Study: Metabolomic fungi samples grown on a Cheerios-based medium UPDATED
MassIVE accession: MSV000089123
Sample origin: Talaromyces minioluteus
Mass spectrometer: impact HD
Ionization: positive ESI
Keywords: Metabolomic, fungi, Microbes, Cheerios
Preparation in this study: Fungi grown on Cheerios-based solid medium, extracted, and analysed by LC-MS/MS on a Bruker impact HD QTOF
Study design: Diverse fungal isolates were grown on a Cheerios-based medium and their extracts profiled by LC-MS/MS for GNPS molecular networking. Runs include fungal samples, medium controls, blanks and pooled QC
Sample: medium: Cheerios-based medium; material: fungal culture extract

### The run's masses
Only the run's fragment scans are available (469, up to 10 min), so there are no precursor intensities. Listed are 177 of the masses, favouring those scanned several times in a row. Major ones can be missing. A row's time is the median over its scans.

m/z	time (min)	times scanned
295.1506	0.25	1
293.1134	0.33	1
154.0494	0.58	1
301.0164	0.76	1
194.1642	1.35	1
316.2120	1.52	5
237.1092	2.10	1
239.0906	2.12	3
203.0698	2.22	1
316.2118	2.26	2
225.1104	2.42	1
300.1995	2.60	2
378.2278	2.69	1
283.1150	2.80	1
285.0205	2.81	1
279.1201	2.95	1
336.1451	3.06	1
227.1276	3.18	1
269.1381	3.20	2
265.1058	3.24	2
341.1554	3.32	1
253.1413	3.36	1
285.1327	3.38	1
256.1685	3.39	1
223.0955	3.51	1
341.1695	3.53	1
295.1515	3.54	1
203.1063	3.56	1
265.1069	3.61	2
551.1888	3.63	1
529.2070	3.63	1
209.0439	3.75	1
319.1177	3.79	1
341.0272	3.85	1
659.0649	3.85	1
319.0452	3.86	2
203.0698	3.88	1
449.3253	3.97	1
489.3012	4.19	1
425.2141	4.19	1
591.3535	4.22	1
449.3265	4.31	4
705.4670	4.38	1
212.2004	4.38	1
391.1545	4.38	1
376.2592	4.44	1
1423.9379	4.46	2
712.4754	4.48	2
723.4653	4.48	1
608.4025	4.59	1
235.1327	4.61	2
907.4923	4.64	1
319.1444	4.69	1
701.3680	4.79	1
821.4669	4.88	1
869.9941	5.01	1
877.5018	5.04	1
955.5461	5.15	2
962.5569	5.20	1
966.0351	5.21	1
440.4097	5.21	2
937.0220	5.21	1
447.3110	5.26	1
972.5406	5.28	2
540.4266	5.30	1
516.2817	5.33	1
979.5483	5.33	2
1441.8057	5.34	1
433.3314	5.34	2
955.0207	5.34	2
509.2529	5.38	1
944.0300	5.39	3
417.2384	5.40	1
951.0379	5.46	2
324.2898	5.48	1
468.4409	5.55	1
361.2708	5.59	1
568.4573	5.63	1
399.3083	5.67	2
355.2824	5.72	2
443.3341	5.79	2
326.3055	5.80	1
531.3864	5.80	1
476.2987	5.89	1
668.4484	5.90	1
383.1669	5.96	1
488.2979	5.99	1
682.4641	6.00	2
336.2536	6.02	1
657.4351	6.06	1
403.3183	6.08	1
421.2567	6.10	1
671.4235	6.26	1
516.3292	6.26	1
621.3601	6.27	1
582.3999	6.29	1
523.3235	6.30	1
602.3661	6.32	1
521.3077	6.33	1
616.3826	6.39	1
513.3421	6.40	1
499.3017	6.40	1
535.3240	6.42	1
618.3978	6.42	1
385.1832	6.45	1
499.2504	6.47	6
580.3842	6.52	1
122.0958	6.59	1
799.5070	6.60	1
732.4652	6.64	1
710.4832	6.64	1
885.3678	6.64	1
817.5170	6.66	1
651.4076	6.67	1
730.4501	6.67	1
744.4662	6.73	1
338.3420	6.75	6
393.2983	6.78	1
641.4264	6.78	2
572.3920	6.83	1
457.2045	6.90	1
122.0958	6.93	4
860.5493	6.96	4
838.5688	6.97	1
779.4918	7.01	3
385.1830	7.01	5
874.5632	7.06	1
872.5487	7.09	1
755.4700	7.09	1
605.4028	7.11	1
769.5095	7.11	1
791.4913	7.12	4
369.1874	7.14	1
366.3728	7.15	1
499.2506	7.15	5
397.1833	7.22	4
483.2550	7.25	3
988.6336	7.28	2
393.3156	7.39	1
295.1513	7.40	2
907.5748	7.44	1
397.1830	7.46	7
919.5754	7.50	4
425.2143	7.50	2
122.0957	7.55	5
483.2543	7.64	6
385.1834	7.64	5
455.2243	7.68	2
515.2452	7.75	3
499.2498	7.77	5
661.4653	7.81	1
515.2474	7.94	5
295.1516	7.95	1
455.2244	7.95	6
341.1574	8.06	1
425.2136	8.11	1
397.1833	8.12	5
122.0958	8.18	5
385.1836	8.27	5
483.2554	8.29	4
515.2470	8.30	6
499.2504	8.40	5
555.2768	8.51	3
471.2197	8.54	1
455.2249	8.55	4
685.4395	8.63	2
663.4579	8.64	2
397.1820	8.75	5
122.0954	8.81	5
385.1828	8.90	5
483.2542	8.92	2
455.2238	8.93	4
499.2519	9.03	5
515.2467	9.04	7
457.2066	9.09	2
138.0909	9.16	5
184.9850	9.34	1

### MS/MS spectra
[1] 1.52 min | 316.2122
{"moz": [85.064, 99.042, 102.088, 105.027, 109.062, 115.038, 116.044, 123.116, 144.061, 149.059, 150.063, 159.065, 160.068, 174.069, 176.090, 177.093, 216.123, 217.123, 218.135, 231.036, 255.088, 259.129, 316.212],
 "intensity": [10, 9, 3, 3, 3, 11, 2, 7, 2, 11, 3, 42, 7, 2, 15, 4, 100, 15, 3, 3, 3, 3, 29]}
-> Likely formula C16H29NO5 ([M+H]+, ion C16H30NO5+). Estimated probability 0.96.
Ranked candidates for C16H29NO5 [M+H]+:
- COC(=O)CCC(=O)OCCN1C(C)(C)CC(O)CC1(C)C (0.62)
- C=C(CC(=O)OC)OOCCN1C(C)(C)CC(O)CC1(C)C (0.06)
- COC(=O)CCC(=O)OCCN1C(C)(C)CCC(O)C1(C)C (0.03)
- other (0.29)

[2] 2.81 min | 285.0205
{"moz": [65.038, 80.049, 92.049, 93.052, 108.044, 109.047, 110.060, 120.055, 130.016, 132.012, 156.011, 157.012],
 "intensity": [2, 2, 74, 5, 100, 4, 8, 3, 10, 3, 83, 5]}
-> C10H9ClN4O2S, seen as [M+H]+. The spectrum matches Sulfachloropyridazine, Nc1ccc(S(=O)(=O)Nc2ccc(Cl)nn2)cc1 (MSI level 2). Belongs to Benzene and substituted derivatives.

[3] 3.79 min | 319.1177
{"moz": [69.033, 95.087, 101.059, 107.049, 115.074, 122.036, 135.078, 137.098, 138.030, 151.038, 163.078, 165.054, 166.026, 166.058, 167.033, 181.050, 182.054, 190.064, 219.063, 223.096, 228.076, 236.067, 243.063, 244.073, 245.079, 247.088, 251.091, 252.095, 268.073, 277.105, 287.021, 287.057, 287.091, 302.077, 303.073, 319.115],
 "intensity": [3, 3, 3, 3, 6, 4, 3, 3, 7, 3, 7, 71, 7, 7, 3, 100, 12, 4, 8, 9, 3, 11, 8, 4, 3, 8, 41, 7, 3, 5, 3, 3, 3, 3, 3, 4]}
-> Formula C17H18O6, ion [M+H]+. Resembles Dechlorogriseofulvin (COC1=CC(=O)CC(C)C12Oc1cc(OC)cc(OC)c1C2=O) but not peak for peak; possibly an isomer. Class: Benzofurans.

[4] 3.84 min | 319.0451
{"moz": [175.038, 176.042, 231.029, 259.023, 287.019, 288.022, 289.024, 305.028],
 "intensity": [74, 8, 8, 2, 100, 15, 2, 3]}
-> Mass differences fit CH4O to 287.019. [M+H]+ of C15H10O8; best candidate, uncertain: Lateropyrone, COC(=O)c1oc(=O)c2c(O)c3c(=O)cc(C)oc3cc2c1O. Estimated probability 0.61. Class: Benzopyrans.
Ranked candidates for C15H10O8 [M+H]+:
- Lateropyrone, COC(=O)c1oc(=O)c2c(O)c3c(=O)cc(C)oc3cc2c1O (0.61)
- COC(=O)c1c(C)c2c(=O)cc(O)c3c(O)oc(O)c(c1=O)c32 (0.25)
- other (0.14)

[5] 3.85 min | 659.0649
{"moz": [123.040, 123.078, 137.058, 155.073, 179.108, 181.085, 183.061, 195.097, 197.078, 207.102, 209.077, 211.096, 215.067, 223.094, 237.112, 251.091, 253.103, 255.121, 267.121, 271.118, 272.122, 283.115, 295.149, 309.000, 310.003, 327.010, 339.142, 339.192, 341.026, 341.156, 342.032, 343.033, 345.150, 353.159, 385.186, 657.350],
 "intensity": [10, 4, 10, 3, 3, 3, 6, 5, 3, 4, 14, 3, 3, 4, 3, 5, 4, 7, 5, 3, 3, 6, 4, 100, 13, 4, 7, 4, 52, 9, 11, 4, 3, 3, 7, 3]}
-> Elutes with scan 4, and together they fit one molecule, C15H10O8, as [M+H]+ there and [2M+Na]+ here. [2M+Na]+ of C15H10O8; best candidate, uncertain: Lateropyrone, COC(=O)c1oc(=O)c2c(O)c3c(=O)cc(C)oc3cc2c1O. Estimated probability 0.56. Class: Benzopyrans. This ion alone may not settle the call.

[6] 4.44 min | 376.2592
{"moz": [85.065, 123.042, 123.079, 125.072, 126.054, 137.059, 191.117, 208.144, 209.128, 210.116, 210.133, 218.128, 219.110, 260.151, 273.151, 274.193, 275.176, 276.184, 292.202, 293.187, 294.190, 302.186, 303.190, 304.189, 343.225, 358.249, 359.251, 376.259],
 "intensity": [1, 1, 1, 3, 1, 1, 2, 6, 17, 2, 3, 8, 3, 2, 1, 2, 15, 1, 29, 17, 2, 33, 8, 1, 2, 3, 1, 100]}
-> [M+H]+ of C21H33N3O3, probably CC(C)(C)C(=O)Nc1cc(NC(=O)C(C)(C)C)cc(NC(=O)C(C)(C)C)c1. Estimated probability 0.70. Class: Benzene and substituted derivatives.
Ranked candidates for C21H33N3O3 [M+H]+:
- CC(C)(C)C(=O)Nc1cc(NC(=O)C(C)(C)C)cc(NC(=O)C(C)(C)C)c1 (0.70)
- other (0.30)

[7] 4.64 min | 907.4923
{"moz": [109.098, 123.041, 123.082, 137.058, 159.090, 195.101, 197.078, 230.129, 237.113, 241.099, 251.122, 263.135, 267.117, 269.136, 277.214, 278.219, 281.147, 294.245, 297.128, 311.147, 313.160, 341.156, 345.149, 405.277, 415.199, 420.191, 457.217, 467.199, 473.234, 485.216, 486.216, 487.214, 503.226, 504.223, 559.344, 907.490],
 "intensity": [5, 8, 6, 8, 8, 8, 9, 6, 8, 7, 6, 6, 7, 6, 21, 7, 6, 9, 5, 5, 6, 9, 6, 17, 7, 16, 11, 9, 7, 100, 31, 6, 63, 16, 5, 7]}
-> [M+H]+ of C46H66N8O11; a weak lead is Aselacin C, CCCCCC=CC=CC(=O)CCCCCCCC(=O)NC(CCC(N)=O)C(=O)NC1C(=O)NCCC(=O)NC(Cc2c[nH]c3ccccc23)C(=O)NC(CO)C(=O)NCC(=O)OC1C or something close to it. Estimated probability 0.70. Class: Peptidomimetics.

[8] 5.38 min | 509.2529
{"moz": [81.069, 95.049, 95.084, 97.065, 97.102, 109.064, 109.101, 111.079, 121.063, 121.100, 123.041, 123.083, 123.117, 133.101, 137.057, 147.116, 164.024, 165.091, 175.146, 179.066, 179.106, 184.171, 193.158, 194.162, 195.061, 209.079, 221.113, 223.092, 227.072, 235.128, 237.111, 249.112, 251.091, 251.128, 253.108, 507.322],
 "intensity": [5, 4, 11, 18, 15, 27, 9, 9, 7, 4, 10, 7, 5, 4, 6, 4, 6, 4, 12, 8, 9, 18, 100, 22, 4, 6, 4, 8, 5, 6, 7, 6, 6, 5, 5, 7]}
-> [M+H]+ of C30H36O7; best candidate, uncertain: Phenylpyropene B, CC(=O)OCC1(C)C(OC(C)=O)CCC2(C)C3Cc4c(cc(-c5ccccc5)oc4=O)OC3(C)CCC12. This scan alone may not settle the call. Estimated probability 0.63.
Ranked candidates for C30H36O7 [M+H]+:
- Phenylpyropene B, CC(=O)OCC1(C)C(OC(C)=O)CCC2(C)C3Cc4c(cc(-c5ccccc5)oc4=O)OC3(C)CCC12 (0.63)
- other (0.37)

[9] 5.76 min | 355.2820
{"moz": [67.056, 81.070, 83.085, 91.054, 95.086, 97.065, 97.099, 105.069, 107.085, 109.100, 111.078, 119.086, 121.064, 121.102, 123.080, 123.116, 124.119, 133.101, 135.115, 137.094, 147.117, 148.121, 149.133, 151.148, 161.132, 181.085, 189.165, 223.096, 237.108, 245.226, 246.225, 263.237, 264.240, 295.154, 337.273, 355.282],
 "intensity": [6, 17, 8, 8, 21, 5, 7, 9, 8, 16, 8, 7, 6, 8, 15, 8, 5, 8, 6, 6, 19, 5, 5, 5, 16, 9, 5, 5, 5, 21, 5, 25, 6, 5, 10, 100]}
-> C21H38O4, [M+H]+: MG 18:2 or an isomer (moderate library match). Belongs to monoacylglycerol.

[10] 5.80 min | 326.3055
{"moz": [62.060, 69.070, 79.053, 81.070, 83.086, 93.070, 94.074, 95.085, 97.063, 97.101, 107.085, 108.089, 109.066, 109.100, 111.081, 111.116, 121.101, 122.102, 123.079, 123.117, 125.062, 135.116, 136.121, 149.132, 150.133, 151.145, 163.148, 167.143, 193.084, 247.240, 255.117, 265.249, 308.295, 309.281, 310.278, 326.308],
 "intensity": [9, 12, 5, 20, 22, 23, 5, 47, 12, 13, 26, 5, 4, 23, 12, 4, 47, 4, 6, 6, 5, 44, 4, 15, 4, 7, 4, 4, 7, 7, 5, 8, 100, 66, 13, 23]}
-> Mass differences fit H2O to 308.295. Tentatively the lipid NAE 18:1 (C20H39NO2, [M+H]+). Estimated probability 0.51.

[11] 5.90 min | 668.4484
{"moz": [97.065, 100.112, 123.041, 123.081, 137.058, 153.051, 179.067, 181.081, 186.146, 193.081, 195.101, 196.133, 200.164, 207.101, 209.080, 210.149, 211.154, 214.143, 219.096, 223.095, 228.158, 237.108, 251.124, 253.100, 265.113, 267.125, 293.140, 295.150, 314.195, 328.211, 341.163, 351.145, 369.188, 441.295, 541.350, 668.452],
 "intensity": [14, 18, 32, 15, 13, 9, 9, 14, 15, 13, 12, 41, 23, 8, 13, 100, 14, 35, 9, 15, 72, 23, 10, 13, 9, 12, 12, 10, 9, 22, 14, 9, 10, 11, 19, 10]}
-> Likely Enniatin A1, CCC(C)C1C(=O)OC(C(C)C)C(=O)N(C)C(C(C)CC)C(=O)OC(C(C)C)C(=O)N(C)C(C(C)C)C(=O)OC(C(C)C)C(=O)N1C or a close isomer (C35H61N3O9, [M+H]+). Estimated probability 0.82. Class: Peptidomimetics.
Ranked candidates for C35H61N3O9 [M+H]+:
- Enniatin A1, CCC(C)C1C(=O)OC(C(C)C)C(=O)N(C)C(C(C)CC)C(=O)OC(C(C)C)C(=O)N(C)C(C(C)C)C(=O)OC(C(C)C)C(=O)N1C (0.39)
- CCC(C)C1C(=O)OC(C(C)C)C(=O)N(C)C(CC(C)C)C(=O)OC(C(C)C)C(=O)N(C)C(C(C)C)C(=O)OC(C(C)C)C(=O)N1C (0.13)
- Enniatin E, CCC(C)C1C(=O)OC(C(C)C)C(=O)N(C)C(C(C)C)C(=O)OC(C(C)C)C(=O)N(C)C(CC(C)C)C(=O)OC(C(C)C)C(=O)N1C (0.04)
- CCC(C)C1OC(=O)C(C(C)C)N(C)C(=O)C(C(C)C)OC(=O)C(CC(C)C)N(C)C(=O)C(C(C)C)OC(=O)C(C(C)C)N(C)C1=O (0.03)
- other (0.41)

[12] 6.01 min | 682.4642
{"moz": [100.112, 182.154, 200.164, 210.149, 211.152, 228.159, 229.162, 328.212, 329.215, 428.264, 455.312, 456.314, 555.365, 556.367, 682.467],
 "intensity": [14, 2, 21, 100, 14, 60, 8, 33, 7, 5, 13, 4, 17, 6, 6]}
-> [M+H]+ of Enniatin A (C36H63N3O9); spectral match. CCC(C)C1C(=O)OC(C(C)C)C(=O)N(C)C(C(C)CC)C(=O)OC(C(C)C)C(=O)N(C)C(C(C)CC)C(=O)OC(C(C)C)C(=O)N1C Isomers are not excluded. Compound class: Peptidomimetics.

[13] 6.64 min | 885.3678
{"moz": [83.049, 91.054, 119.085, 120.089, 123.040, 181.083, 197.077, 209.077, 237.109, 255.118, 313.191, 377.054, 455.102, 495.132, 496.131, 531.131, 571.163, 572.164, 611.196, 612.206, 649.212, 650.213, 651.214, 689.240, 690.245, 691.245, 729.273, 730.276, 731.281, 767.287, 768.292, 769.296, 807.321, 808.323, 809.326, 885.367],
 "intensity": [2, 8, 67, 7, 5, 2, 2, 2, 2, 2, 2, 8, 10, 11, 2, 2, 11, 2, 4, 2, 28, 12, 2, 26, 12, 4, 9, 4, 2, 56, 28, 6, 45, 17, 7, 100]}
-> Mass differences fit C6H6 to 807.321. [M+H]+ of C53H58O8P2; best candidate, uncertain: CC(C)(c1ccccc1)c1ccc(OP2(=O)OCC3(CO2)COP(=O)(Oc2ccc(C(C)(C)c4ccccc4)cc2C(C)(C)c2ccccc2)OC3)c(C(C)(C)c2ccccc2)c1. Estimated probability 0.55.
Ranked candidates for C53H58O8P2 [M+H]+:
- CC(C)(c1ccccc1)c1ccc(OP2(=O)OCC3(CO2)COP(=O)(Oc2ccc(C(C)(C)c4ccccc4)cc2C(C)(C)c2ccccc2)OC3)c(C(C)(C)c2ccccc2)c1 (0.55)
- other (0.45)

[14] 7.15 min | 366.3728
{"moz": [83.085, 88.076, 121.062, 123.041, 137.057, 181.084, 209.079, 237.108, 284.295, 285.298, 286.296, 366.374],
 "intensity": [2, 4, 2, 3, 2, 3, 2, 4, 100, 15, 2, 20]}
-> [M+H]+ of C24H47NO; a weak lead is N-cyclohexyloctadecanamide, CCCCCCCCCCCCCCCCCC(=O)NC1CCCCC1 or something close to it. This scan alone may not settle the call. Estimated probability 0.68.

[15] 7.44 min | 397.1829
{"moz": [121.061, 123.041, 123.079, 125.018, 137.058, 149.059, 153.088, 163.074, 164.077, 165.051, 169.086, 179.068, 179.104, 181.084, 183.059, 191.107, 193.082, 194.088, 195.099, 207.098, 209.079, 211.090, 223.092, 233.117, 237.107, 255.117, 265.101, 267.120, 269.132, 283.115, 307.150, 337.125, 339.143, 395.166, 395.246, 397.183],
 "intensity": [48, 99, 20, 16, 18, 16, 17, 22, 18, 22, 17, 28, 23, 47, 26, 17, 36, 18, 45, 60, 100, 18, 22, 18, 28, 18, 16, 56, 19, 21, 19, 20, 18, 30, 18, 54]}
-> Likely formula C18H30O8 ([M+Na]+, ion C18H30NaO8+). This scan alone may not settle the call. Estimated probability 0.84.

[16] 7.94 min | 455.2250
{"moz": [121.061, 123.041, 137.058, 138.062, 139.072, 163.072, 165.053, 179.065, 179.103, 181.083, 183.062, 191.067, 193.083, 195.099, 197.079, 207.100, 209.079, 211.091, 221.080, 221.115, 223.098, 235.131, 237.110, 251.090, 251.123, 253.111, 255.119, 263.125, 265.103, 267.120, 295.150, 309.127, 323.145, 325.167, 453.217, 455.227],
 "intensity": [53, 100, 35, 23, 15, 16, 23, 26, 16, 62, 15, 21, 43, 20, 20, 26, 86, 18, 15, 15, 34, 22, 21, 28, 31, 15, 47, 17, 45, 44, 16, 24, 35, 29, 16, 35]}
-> Likely formula C21H36O9 ([M+Na]+, ion C21H36NaO9+). This scan alone may not settle the call. Estimated probability 0.77.

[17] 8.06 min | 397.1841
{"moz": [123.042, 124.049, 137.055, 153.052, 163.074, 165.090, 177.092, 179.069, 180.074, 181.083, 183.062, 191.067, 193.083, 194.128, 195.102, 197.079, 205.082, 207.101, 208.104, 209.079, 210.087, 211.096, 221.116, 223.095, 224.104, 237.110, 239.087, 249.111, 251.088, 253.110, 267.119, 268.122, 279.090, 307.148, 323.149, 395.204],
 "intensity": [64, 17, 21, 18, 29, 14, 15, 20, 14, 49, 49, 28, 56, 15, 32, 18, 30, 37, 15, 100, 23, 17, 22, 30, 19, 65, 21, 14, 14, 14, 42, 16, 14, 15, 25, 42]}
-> Likely formula C18H30O8 ([M+Na]+, ion C18H30NaO8+). This scan alone may not settle the call. Estimated probability 0.83.

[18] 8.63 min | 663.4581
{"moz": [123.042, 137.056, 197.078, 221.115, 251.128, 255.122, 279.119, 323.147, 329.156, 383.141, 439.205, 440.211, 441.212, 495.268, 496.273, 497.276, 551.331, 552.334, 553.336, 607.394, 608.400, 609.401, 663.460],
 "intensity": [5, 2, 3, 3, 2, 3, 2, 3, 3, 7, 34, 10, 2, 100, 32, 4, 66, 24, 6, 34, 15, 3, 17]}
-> [M+H]+, C42H63O4P, CC(C)(C)c1ccc(OP(=O)(Oc2ccc(C(C)(C)C)cc2C(C)(C)C)Oc2ccc(C(C)(C)C)cc2C(C)(C)C)c(C(C)(C)C)c1, Tris(2,4-di-tert-butylphenyl)phosphate [level 2]. (Organic acids and derivatives / Organic phosphoric acids and derivatives)

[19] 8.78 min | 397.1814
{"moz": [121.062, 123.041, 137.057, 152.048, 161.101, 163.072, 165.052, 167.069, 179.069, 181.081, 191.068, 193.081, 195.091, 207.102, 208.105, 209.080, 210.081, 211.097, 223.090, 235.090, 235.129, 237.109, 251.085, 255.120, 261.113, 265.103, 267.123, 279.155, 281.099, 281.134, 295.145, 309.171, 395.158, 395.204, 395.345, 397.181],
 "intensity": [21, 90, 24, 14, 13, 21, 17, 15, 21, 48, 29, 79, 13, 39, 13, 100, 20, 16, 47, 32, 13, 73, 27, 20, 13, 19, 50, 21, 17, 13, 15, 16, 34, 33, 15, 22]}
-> Mass differences fit C6H10O5 to 235.129. Likely formula C18H30O8 ([M+Na]+, ion C18H30NaO8+). This scan alone may not settle the call. Estimated probability 0.84.

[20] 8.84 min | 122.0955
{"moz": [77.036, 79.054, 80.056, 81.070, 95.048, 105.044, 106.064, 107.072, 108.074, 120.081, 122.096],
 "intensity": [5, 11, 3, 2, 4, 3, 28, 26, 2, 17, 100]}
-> Likely formula C8H11N ([M+H]+, ion C8H12N+). Estimated probability 0.89.
Ranked candidates for C8H11N [M+H]+:
- 2,4,6-Trimethylpyridine, Cc1cc(C)nc(C)c1 (0.21)
- 3,5-Xylidine, Cc1cc(C)cc(N)c1 (0.04)
- 2,3-Xylidine, Cc1cccc(N)c1C (0.03)
- 2,4-Dimethylaniline, Cc1ccc(N)c(C)c1 (0.03)
- other (0.69)

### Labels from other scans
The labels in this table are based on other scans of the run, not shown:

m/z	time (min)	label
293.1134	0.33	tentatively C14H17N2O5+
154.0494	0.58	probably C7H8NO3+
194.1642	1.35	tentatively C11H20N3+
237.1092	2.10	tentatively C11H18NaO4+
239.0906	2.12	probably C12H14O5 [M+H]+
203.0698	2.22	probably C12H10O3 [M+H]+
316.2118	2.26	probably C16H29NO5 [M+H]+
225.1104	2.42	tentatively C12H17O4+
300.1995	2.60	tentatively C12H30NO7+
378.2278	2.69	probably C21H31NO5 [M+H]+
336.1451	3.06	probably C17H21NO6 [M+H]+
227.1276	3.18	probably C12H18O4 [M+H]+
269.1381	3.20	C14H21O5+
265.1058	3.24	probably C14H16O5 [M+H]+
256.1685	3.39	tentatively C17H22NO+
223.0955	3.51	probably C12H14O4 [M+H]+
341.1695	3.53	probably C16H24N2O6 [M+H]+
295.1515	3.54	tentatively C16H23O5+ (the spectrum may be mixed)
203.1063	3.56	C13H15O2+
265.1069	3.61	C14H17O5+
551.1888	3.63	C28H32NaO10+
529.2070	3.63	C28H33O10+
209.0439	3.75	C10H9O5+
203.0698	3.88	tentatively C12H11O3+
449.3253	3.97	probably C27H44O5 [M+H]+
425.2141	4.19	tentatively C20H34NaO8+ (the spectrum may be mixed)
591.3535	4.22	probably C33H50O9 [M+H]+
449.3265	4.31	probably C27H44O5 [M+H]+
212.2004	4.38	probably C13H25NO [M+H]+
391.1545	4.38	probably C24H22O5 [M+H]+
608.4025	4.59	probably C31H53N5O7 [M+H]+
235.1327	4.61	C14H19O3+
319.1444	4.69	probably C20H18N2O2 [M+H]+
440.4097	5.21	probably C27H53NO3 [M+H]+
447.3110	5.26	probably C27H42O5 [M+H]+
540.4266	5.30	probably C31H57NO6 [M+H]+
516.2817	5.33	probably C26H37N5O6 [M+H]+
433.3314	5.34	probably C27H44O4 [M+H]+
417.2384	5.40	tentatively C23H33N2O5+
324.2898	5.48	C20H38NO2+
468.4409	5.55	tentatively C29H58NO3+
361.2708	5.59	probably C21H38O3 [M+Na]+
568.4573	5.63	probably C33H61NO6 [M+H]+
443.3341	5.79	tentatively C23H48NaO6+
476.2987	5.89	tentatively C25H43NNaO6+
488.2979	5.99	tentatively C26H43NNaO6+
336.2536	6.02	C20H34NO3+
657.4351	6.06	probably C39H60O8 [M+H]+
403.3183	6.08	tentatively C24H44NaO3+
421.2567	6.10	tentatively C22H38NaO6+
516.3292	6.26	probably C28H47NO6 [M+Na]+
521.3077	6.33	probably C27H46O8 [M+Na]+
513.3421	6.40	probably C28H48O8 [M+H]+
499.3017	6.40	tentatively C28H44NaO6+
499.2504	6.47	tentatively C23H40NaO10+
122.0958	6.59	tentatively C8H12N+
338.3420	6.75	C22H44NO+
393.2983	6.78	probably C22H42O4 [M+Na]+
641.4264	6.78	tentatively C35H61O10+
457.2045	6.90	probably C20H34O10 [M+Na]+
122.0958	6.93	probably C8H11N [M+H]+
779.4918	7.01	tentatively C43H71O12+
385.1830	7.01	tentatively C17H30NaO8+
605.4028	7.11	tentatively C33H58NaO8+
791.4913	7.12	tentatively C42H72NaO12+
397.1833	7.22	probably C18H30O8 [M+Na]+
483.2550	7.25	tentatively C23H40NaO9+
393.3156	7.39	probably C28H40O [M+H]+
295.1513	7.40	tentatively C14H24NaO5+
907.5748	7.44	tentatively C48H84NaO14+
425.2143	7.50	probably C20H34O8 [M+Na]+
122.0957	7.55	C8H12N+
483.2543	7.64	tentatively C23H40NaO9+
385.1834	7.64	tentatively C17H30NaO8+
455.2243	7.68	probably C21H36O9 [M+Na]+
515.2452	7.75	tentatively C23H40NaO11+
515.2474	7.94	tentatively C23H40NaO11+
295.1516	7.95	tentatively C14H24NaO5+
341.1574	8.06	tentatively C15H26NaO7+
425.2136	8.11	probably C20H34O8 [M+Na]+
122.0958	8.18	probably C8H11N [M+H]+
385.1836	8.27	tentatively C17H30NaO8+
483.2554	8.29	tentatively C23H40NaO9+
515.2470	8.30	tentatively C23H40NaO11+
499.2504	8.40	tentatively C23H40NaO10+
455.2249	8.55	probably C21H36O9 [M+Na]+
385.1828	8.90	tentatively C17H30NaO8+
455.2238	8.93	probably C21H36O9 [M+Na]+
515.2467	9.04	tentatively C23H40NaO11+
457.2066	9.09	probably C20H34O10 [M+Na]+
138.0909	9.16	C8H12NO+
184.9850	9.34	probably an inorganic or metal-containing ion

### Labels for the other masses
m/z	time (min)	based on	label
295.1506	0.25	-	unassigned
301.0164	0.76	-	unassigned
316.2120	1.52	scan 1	probably C16H29NO5 [M+H]+
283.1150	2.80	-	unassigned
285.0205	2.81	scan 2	putatively Sulfachloropyridazine, C10H9ClN4O2S [M+H]+, often an added standard
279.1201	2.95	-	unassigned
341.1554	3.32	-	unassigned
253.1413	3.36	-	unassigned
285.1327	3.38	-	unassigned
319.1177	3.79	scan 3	tentatively Dechlorogriseofulvin or an isomer, C17H18O6 [M+H]+
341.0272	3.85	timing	probably [M+Na]+ of the molecule that gives 319.0452 (tentatively Lateropyrone)
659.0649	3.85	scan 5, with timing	probably [2M+Na]+ of the molecule that gives 319.0452 (tentatively Lateropyrone)
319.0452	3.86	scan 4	tentatively Lateropyrone, C15H10O8 [M+H]+
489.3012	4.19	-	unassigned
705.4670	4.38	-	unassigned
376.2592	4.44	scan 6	likely CC(C)(C)C(=O)Nc1cc(NC(=O)C(C)(C)C)cc(NC(=O)C(C)(C)C)c1, C21H33N3O3 [M+H]+, usually a lab contaminant
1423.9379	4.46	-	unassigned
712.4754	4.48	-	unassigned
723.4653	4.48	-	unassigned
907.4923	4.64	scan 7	tentatively Aselacin C or an isomer, C46H66N8O11 [M+H]+
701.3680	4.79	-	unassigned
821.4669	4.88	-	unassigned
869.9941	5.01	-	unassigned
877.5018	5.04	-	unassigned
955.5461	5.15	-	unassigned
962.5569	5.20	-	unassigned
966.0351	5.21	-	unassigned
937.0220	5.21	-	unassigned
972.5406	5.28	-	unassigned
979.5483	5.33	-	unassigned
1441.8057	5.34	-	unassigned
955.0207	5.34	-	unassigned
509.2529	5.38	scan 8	tentatively Phenylpyropene B, C30H36O7 [M+H]+
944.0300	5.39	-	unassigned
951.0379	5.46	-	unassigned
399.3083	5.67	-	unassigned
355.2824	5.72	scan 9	tentatively MG 18:2 or an isomer, C21H38O4 [M+H]+
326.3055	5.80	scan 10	tentatively NAE 18:1, C20H39NO2 [M+H]+
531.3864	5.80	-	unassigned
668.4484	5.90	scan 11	likely Enniatin A1 or an isomer, C35H61N3O9 [M+H]+
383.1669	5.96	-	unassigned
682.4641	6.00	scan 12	putatively Enniatin A or an isomer, C36H63N3O9 [M+H]+
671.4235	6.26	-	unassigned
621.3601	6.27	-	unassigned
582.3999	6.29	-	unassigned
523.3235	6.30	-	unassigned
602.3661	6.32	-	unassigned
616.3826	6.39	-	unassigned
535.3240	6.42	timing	probably [M+Na]+ of the molecule that gives 513.3421 (C28H48O8)
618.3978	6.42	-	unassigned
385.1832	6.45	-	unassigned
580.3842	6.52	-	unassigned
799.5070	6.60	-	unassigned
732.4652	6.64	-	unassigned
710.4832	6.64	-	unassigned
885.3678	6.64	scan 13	tentatively CC(C)(c1ccccc1)c1ccc(OP2(=O)OCC3(CO2)COP(=O)(Oc2ccc(C(C)(C)c4ccccc4)cc2C(C)(C)c2ccccc2)OC3)c(C(C)(C)c2ccccc2)c1, C53H58O8P2 [M+H]+, usually a lab contaminant
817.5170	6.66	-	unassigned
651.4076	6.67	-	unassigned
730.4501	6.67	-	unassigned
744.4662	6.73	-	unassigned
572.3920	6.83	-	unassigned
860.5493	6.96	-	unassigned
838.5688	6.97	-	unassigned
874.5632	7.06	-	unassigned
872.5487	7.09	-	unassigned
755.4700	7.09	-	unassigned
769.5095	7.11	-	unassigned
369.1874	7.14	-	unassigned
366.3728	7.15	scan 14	tentatively N-cyclohexyloctadecanamide or an isomer, C24H47NO [M+H]+, usually a lab contaminant
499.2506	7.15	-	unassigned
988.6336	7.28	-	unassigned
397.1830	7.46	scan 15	probably C18H30O8 [M+Na]+
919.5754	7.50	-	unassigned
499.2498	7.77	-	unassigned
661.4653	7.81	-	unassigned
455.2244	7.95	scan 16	probably C21H36O9 [M+Na]+
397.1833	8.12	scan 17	probably C18H30O8 [M+Na]+
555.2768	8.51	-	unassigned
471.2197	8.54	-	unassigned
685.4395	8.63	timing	probably [M+Na]+ of the molecule that gives 663.4579 (putatively Tris(2,4-di-tert-butylphenyl)phosphate), usually a lab contaminant
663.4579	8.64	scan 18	putatively Tris(2,4-di-tert-butylphenyl)phosphate, C42H63O4P [M+H]+, usually a lab contaminant
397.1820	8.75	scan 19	probably C18H30O8 [M+Na]+
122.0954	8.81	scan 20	probably C8H11N [M+H]+
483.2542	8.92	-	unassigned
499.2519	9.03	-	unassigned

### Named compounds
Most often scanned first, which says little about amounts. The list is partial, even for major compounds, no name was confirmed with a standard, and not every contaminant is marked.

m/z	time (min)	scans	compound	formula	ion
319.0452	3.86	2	tentatively Lateropyrone	C15H10O8	[M+H]+
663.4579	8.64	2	putatively Tris(2,4-di-tert-butylphenyl)phosphate, usually a lab contaminant	C42H63O4P	[M+H]+
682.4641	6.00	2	putatively Enniatin A or an isomer	C36H63N3O9	[M+H]+
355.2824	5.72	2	tentatively MG 18:2 or an isomer	C21H38O4	[M+H]+
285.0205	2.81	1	putatively Sulfachloropyridazine, often an added standard	C10H9ClN4O2S	[M+H]+
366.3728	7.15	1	tentatively N-cyclohexyloctadecanamide or an isomer, usually a lab contaminant	C24H47NO	[M+H]+
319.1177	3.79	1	tentatively Dechlorogriseofulvin or an isomer	C17H18O6	[M+H]+
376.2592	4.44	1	likely CC(C)(C)C(=O)Nc1cc(NC(=O)C(C)(C)C)cc(NC(=O)C(C)(C)C)c1, usually a lab contaminant	C21H33N3O3	[M+H]+
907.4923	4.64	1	tentatively Aselacin C or an isomer	C46H66N8O11	[M+H]+
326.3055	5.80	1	tentatively NAE 18:1	C20H39NO2	[M+H]+
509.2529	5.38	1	tentatively Phenylpyropene B	C30H36O7	[M+H]+
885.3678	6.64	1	tentatively CC(C)(c1ccccc1)c1ccc(OP2(=O)OCC3(CO2)COP(=O)(Oc2ccc(C(C)(C)c4ccccc4)cc2C(C)(C)c2ccccc2)OC3)c(C(C)(C)c2ccccc2)c1, usually a lab contaminant	C53H58O8P2	[M+H]+
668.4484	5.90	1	likely Enniatin A1 or an isomer	C35H61N3O9	[M+H]+